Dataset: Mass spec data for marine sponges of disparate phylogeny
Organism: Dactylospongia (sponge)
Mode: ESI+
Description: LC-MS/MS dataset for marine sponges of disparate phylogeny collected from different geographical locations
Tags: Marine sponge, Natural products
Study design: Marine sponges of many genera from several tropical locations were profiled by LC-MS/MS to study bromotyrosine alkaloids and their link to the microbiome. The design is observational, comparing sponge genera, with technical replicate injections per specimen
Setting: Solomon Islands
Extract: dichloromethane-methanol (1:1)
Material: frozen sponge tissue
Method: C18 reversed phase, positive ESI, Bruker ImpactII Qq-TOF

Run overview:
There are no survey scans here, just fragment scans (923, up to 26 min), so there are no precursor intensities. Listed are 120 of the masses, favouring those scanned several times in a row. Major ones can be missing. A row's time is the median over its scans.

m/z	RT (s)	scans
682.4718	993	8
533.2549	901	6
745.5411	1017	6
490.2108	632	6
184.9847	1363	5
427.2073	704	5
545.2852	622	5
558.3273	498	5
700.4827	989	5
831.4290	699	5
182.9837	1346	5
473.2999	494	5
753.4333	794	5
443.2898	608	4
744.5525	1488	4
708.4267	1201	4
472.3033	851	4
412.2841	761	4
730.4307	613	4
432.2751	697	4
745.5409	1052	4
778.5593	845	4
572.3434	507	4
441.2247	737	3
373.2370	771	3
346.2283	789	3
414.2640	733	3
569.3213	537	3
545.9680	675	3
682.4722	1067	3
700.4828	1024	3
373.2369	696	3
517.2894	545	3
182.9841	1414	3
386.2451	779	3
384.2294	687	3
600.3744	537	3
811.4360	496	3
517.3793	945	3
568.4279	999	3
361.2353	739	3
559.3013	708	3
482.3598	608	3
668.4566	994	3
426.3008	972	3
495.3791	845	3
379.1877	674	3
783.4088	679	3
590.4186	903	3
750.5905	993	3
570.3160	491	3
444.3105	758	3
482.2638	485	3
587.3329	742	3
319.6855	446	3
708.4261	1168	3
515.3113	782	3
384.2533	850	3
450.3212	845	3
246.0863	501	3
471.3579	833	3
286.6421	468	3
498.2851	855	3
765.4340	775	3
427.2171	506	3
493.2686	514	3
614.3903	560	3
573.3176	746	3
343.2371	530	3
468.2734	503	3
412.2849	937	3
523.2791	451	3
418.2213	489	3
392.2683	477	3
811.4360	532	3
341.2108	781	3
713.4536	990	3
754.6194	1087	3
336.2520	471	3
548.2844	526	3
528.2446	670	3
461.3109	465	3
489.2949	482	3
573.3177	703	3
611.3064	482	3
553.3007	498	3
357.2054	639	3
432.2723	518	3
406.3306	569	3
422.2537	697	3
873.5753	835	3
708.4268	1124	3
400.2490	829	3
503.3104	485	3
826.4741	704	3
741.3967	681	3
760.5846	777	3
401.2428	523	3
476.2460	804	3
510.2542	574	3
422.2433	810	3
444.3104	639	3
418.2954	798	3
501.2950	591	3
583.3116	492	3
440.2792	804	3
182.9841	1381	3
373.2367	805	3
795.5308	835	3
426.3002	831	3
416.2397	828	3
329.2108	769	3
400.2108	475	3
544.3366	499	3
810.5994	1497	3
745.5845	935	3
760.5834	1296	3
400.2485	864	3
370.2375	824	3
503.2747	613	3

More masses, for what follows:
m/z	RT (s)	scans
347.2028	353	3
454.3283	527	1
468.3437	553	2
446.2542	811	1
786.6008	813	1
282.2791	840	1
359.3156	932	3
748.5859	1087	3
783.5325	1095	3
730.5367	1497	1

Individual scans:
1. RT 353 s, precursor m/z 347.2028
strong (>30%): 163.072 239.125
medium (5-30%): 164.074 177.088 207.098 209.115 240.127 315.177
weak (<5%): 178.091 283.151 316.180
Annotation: [M+H]+ of C13H26N6O5; best candidate, uncertain: COCNc1nc(N(COC)COC)nc(N(COC)COC)n1. Likely class: Triazines.
Peak assignments:
  207.098: C7H15N2O5+
  315.177: C12H23N6O4+
Candidates for C13H26N6O5 [M+H]+, with the chance of each:
  COCNc1nc(N(COC)COC)nc(N(COC)COC)n1 69%
  none of these 31%

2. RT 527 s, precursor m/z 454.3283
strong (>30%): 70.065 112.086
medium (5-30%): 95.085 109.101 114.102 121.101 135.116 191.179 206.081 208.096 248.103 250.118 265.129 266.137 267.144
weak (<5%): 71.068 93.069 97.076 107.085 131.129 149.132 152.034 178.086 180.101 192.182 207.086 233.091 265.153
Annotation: Likely the lipid LPC O-14:0 (C22H48NO6P, [M+H]+). A better scan would help confirm this.
Peak assignments:
  70.065: C4H8N+
  95.085: C7H11+
  109.101: C8H13+
  149.132: C11H17+
  178.086: C10H12NO2+
  248.103: C10H19NO4P+

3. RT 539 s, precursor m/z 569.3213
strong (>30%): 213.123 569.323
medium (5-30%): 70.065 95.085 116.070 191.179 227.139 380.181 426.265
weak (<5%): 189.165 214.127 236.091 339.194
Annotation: C32H45N2O7+; most likely C32H44N2O7 as [M+H]+. No structure assigned.
Peak assignments:
  70.065: C4H8N+
  95.085: C7H11+
  116.070: C5H10NO2+
  189.165: C14H21+
  213.123: C10H17N2O3+
  227.139: C11H19N2O3+
  236.091: C12H14NO4+
  339.194: C22H27O3+
  426.265: C26H36NO4+
  569.323: C32H45N2O7+ (precursor)

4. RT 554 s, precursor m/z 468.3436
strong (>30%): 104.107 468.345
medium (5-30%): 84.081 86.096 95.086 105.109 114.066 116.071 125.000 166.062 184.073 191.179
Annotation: Likely the lipid LPC O-15:0 (C23H50NO6P, [M+H]+).
Peak assignments:
  84.081: C5H10N+
  86.096: C5H12N+
  95.086: C7H11+
  104.107: C5H14NO+
  116.071: C5H10NO2+
  125.000: C2H6O4P+
  166.062: C5H13NO3P+
  184.073: C5H15NO4P+
  468.345: C23H51NO6P+ (precursor)

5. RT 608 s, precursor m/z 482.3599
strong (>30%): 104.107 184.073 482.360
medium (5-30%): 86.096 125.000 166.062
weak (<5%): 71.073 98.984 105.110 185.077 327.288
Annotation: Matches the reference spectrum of LPC O-16:0: C24H52NO6P, ion [M+H]+. Branching and the place of the chain on the backbone are not determined.
Peak assignments:
  86.096: C5H12N+
  98.984: H4O4P+
  104.107: C5H14NO+
  125.000: C2H6O4P+
  166.062: C5H13NO3P+
  184.073: C5H15NO4P+
  482.360: C24H53NO6P+ (precursor)

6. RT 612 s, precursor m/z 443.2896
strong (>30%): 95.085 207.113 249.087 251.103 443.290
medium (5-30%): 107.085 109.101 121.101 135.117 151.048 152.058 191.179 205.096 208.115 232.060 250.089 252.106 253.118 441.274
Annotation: C26H39N2O4+; most likely C26H38N2O4 as [M+H]+. No structure assigned.
Peak assignments:
  95.085: C7H11+
  107.085: C8H11+
  109.101: C8H13+
  205.096: C11H13N2O2+
  207.113: C11H15N2O2+
  232.060: C12H10NO4+
  249.087: C12H13N2O4+
  251.103: C12H15N2O4+
  253.118: C12H17N2O4+
  443.290: C26H39N2O4+ (precursor)

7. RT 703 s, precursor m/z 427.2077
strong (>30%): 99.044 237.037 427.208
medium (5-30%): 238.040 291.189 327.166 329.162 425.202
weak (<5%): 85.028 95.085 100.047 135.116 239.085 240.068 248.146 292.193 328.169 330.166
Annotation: C23H32NaO6+; most likely C23H32O6 as [M+Na]+. No structure assigned. Another ion of the same compound would help confirm this.
Peak assignments:
  99.044: C5H7O2+
  237.037: C9H10NaO6+

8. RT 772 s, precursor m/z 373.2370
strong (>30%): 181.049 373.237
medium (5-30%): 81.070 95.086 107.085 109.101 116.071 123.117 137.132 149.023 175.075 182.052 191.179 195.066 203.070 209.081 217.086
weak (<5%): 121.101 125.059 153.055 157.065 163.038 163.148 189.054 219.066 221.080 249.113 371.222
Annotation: C23H33O4+; most likely C23H32O4 as [M+H]+. No structure assigned.
Peak assignments:
  81.070: C6H9+
  95.086: C7H11+
  107.085: C8H11+
  109.101: C8H13+
  123.117: C9H15+
  137.132: C10H17+
  149.023: C8H5O3+
  175.075: C11H11O2+
  181.049: C9H9O4+
  189.054: C11H9O3+
  195.066: C10H11O4+
  203.070: C12H11O3+
  209.081: C11H13O4+
  217.086: C13H13O3+
  219.066: C12H11O4+
  221.080: C12H13O4+
  373.237: C23H33O4+ (precursor)

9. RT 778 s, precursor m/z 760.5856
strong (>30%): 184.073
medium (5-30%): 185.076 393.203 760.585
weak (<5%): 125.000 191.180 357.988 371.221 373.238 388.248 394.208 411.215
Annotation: [M+H]+ of PC 34:1, C42H82NO8P (rule-based lipid annotation). Sum composition; the individual chains are not resolved.
Peak assignments:
  184.073: C5H15NO4P+
  373.238: C23H33O4+
  760.585: C42H83NO8P+ (precursor)

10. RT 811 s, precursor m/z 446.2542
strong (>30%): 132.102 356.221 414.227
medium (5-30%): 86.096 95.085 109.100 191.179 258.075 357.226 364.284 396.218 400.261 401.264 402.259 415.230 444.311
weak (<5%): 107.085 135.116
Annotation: Tentatively C=C1CCCC2C1(C)CCC(C)C2(C)Cc1cc(C(=O)OC)c(O)c(NC(=O)CO)c1O or a related isomer (C25H35NO6, [M+H]+).
Peak assignments:
  86.096: C5H12N+
  95.085: C7H11+
  107.085: C8H11+
  109.100: C8H13+
  132.102: C6H14NO2+
  258.075: C14H12NO4+
  356.221: C22H30NO3+
  396.218: C24H30NO4+
  414.227: C24H32NO5+
Candidates for C25H35NO6 [M+H]+, with the chance of each:
  C=C1CCCC2C1(C)CCC(C)C2(C)Cc1cc(C(=O)OC)c(O)c(NC(=O)CO)c1O 24%
  C=C1C(C)CCCC1(C)CCC(C)=CCC1=C(O)C(NC(C(=O)O)C(C)O)=CC(=O)C1=O 3%
  none of these 73%

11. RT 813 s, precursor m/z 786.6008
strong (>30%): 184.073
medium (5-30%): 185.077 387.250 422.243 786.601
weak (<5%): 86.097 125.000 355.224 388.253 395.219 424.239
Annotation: PC 36:2, C44H84NO8P, [M+H]+; phosphatidylcholine by its class-specific fragments.
Peak assignments:
  184.073: C5H15NO4P+
  422.243: C23H37NO4P+
  786.601: C44H85NO8P+ (precursor)

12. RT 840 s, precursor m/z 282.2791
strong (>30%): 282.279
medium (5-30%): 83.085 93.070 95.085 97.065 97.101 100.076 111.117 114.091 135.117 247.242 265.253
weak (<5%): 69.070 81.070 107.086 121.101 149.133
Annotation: C18H35NO, [M+H]+: FA 18:1 amide or an isomer (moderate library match). The chain is known only by its carbons and double bonds.
Peak assignments:
  83.085: C6H11+
  95.085: C7H11+
  97.101: C7H13+
  111.117: C8H15+
  114.091: C6H12NO+
  149.133: C11H17+
  247.242: C18H31+
  265.253: C18H33O+
  282.279: C18H36NO+ (precursor)

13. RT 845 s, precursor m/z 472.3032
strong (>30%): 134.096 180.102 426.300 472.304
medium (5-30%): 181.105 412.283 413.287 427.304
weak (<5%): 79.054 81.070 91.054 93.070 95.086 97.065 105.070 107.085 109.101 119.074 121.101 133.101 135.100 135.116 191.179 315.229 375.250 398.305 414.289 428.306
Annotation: C26H43NNaO5+; most likely C26H43NO5 as [M+Na]+. No structure assigned. A better scan would help confirm this.
Peak assignments:
  93.070: C7H9+
  95.086: C7H11+
  107.085: C8H11+
  134.096: C9H12N+
  180.102: C10H14NO2+
  426.300: C25H41NNaO3+
  472.304: C26H43NNaO5+ (precursor)

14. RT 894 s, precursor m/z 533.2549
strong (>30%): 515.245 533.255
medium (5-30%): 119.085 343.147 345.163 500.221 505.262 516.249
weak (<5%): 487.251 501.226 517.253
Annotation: C33H33N4O3+; most likely C33H32N4O3 as [M+H]+. No structure assigned. Likely class: Tetrapyrroles and derivatives.
Peak assignments:
  119.085: C9H11+
  343.147: C27H19+
  345.163: C27H21+
  487.251: C32H31N4O+
  505.262: C32H33N4O2+
  515.245: C33H31N4O2+
  533.255: C33H33N4O3+ (precursor)

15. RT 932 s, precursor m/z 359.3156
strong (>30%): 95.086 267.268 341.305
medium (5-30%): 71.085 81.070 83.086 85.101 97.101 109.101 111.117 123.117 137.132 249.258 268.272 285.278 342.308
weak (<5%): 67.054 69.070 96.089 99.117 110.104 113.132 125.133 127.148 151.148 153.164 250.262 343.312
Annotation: [M+H]+ of C21H42O4. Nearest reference: MG 18:0; the fit is partial. The spectrum gives chain length, not branching or attachment site. (monoacylglycerol).
Peak assignments:
  67.054: C5H7+
  69.070: C5H9+
  71.085: C5H11+
  81.070: C6H9+
  83.086: C6H11+
  85.101: C6H13+
  95.086: C7H11+
  97.101: C7H13+
  99.117: C7H15+
  109.101: C8H13+
  111.117: C8H15+
  123.117: C9H15+
  125.133: C9H17+
  137.132: C10H17+
  151.148: C11H19+
  249.258: C18H33+
  267.268: C18H35O+
  285.278: C18H37O2+
  341.305: C21H41O3+

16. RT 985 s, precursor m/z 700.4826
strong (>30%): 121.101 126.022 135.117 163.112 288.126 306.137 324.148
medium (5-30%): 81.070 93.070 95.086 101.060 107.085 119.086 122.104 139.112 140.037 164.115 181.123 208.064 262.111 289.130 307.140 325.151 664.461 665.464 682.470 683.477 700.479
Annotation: Tentatively CCCCCCCCCCCCCCCCC=CCCC#CCCC(=O)OC(C)CC(O)CCCC(C)(O)CC(=O)NCCS(=O)(=O)O or a related isomer (C38H69NO8S, [M+H]+). Likely class: Fatty Acyls.
Peak assignments:
  81.070: C6H9+
  93.070: C7H9+
  95.086: C7H11+
  101.060: C5H9O2+
  107.085: C8H11+
  119.086: C9H11+
  126.022: C2H8NO3S+
  139.112: C9H15O+
  140.037: C3H10NO3S+
  163.112: C11H15O+
  181.123: C11H17O2+
  208.064: C7H14NO4S+
  262.111: C11H20NO4S+
  288.126: C13H22NO4S+
  306.137: C13H24NO5S+
  324.148: C13H26NO6S+
  664.461: C38H66NO6S+
  682.470: C38H68NO7S+
  700.479: C38H70NO8S+ (precursor)
Candidates for C38H69NO8S [M+H]+, with the chance of each:
  CCCCCCCCCCCCCCCCC=CCCC#CCCC(=O)OC(C)CC(O)CCCC(C)(O)CC(=O)NCCS(=O)(=O)O 49%
  none of these 51%

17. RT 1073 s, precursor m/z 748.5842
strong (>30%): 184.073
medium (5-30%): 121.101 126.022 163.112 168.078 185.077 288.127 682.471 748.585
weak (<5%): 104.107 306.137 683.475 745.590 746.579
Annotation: Lipid: PC 33:0 (C41H82NO8P, [M+H]+). Only the total of carbons and double bonds is known.
Peak assignments:
  163.112: C11H15O+
  168.078: C5H15NO3P+
  184.073: C5H15NO4P+

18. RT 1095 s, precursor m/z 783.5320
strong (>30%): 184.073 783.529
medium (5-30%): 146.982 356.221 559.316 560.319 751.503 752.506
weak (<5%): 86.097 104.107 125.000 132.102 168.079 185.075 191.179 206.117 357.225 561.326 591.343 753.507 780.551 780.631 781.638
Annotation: A weak lead: PC 34:6;O, C42H72NO9P, [M+NH4]+. A better scan would help confirm this.
Peak assignments:
  104.107: C5H14NO+
  184.073: C5H15NO4P+
  559.316: C27H48N2O8P+
  751.503: C41H72N2O8P+
  783.529: C42H76N2O9P+ (precursor)

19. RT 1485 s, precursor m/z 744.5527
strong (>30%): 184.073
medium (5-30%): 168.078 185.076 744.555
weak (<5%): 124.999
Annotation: C41H79NO8P+; most likely C41H78NO8P as [M+H]+. No structure assigned. Likely class: Glycerophospholipids.
Peak assignments:
  168.078: C5H15NO3P+
  184.073: C5H15NO4P+
  744.555: C41H79NO8P+ (precursor)

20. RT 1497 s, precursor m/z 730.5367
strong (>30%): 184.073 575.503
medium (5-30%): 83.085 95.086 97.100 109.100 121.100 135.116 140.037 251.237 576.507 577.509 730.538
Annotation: [M+H]+ of PC 32:2, C40H76NO8P (rule-based lipid annotation). Only the total of carbons and double bonds is known.
Peak assignments:
  83.085: C6H11+
  95.086: C7H11+
  97.100: C7H13+
  109.100: C8H13+
  184.073: C5H15NO4P+
  251.237: C17H31O+
  575.503: C37H67O4+
  730.538: C40H77NO8P+ (precursor)

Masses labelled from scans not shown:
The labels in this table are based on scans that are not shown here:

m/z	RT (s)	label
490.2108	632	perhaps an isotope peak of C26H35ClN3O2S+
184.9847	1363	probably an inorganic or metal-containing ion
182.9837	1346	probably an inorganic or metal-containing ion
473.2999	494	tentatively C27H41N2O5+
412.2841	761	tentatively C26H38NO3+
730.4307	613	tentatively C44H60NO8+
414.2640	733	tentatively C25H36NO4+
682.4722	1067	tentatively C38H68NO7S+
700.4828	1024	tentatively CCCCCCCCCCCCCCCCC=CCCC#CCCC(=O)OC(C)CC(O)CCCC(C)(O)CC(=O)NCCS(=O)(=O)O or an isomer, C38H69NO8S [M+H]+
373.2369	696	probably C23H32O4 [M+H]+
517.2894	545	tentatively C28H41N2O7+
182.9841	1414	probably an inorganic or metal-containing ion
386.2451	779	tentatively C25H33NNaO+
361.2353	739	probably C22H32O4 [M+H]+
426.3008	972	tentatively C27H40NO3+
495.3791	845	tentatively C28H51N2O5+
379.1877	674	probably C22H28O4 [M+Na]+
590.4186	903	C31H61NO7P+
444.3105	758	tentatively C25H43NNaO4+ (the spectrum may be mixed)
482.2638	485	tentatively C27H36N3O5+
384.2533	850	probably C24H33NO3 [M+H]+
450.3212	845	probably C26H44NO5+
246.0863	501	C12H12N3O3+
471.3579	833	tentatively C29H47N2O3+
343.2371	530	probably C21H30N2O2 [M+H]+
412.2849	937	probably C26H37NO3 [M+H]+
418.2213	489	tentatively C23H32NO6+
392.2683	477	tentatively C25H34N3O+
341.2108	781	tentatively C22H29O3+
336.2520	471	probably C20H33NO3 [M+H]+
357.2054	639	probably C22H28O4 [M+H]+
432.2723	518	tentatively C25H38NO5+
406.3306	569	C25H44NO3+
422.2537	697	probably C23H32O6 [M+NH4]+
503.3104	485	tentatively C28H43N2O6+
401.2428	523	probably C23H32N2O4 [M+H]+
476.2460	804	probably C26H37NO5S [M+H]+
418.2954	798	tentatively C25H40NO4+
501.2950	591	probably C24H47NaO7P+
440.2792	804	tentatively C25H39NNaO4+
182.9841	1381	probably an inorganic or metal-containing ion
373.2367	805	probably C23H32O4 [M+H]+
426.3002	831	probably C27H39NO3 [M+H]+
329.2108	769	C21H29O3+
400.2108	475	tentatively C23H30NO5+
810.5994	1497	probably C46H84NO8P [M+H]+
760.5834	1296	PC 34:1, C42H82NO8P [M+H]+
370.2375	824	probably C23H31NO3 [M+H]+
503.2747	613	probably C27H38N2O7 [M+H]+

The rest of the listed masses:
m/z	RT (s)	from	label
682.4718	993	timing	probably [M+H-H2O]+ of the molecule that gives 700.4827 (C38H69NO8S)
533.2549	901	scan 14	probably C33H32N4O3 [M+H]+
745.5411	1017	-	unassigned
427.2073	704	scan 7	probably C23H32O6 [M+Na]+
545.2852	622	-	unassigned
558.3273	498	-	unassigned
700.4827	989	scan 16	tentatively CCCCCCCCCCCCCCCCC=CCCC#CCCC(=O)OC(C)CC(O)CCCC(C)(O)CC(=O)NCCS(=O)(=O)O or an isomer, C38H69NO8S [M+H]+
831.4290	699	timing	probably [2M+Na]+ of the molecule that gives 422.2537 (C23H32O6)
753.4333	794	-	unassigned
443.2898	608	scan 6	probably C26H38N2O4 [M+H]+
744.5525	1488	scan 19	probably C41H78NO8P [M+H]+
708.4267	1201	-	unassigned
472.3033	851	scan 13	probably C26H43NO5 [M+Na]+
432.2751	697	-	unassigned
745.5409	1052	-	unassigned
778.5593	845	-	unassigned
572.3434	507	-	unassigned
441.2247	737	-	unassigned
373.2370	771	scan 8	probably C23H32O4 [M+H]+
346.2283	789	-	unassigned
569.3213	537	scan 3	probably C32H44N2O7 [M+H]+
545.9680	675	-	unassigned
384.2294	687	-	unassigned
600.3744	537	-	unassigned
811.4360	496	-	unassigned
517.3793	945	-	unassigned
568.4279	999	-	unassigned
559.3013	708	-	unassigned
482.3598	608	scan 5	putatively LPC O-16:0, C24H52NO6P [M+H]+
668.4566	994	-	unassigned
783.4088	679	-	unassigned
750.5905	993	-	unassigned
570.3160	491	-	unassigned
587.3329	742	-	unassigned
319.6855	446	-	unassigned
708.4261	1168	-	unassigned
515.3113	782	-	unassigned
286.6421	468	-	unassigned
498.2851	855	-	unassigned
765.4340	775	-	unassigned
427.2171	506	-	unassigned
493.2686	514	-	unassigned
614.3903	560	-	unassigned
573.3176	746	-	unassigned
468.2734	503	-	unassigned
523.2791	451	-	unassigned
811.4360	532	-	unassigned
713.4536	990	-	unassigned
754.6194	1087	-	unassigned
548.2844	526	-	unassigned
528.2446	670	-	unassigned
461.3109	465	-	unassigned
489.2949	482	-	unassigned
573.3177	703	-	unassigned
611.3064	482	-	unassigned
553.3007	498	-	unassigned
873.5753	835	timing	probably [2M+Na]+ of the molecule that gives 426.3002 (C27H39NO3)
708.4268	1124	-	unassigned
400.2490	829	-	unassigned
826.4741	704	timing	probably [2M+NH4]+ of the molecule that gives 427.2073 (C23H32O6)
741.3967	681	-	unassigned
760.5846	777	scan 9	PC 34:1, C42H82NO8P [M+H]+
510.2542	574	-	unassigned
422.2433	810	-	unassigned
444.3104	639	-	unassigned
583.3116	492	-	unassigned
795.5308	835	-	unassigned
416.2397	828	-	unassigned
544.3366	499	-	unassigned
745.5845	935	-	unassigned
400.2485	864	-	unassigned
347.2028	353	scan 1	tentatively COCNc1nc(N(COC)COC)nc(N(COC)COC)n1, C13H26N6O5 [M+H]+, usually a lab contaminant
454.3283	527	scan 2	likely LPC O-14:0, C22H48NO6P [M+H]+
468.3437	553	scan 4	likely LPC O-15:0, C23H50NO6P [M+H]+
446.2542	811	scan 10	tentatively C=C1CCCC2C1(C)CCC(C)C2(C)Cc1cc(C(=O)OC)c(O)c(NC(=O)CO)c1O or an isomer, C25H35NO6 [M+H]+
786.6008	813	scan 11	PC 36:2, C44H84NO8P [M+H]+
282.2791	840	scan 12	tentatively FA 18:1 amide or an isomer, C18H35NO [M+H]+, usually a lab contaminant
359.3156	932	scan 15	tentatively MG 18:0 or an isomer, C21H42O4 [M+H]+
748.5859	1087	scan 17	PC 33:0, C41H82NO8P [M+H]+
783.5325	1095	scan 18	tentatively PC 34:6;O, C42H72NO9P [M+NH4]+
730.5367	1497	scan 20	PC 32:2, C40H76NO8P [M+H]+

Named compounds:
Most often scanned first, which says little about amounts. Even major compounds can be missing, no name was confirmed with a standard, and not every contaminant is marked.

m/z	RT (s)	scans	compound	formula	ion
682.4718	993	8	tentatively CCCCCCCCCCCCCCCCC=CCCC#CCCC(=O)OC(C)CC(O)CCCC(C)(O)CC(=O)NCCS(=O)(=O)O or an isomer	C38H69NO8S	probably [M+H-H2O]+
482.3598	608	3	putatively LPC O-16:0	C24H52NO6P	[M+H]+
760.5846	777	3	PC 34:1	C42H82NO8P	[M+H]+
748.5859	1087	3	PC 33:0	C41H82NO8P	[M+H]+
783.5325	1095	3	tentatively PC 34:6;O	C42H72NO9P	[M+NH4]+
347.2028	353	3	tentatively COCNc1nc(N(COC)COC)nc(N(COC)COC)n1, usually a lab contaminant	C13H26N6O5	[M+H]+
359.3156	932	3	tentatively MG 18:0 or an isomer	C21H42O4	[M+H]+
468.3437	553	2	likely LPC O-15:0	C23H50NO6P	[M+H]+
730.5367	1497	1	PC 32:2	C40H76NO8P	[M+H]+
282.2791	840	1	tentatively FA 18:1 amide or an isomer, usually a lab contaminant	C18H35NO	[M+H]+
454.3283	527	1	likely LPC O-14:0	C22H48NO6P	[M+H]+
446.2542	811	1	tentatively C=C1CCCC2C1(C)CCC(C)C2(C)Cc1cc(C(=O)OC)c(O)c(NC(=O)CO)c1O or an isomer	C25H35NO6	[M+H]+
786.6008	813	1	PC 36:2	C44H84NO8P	[M+H]+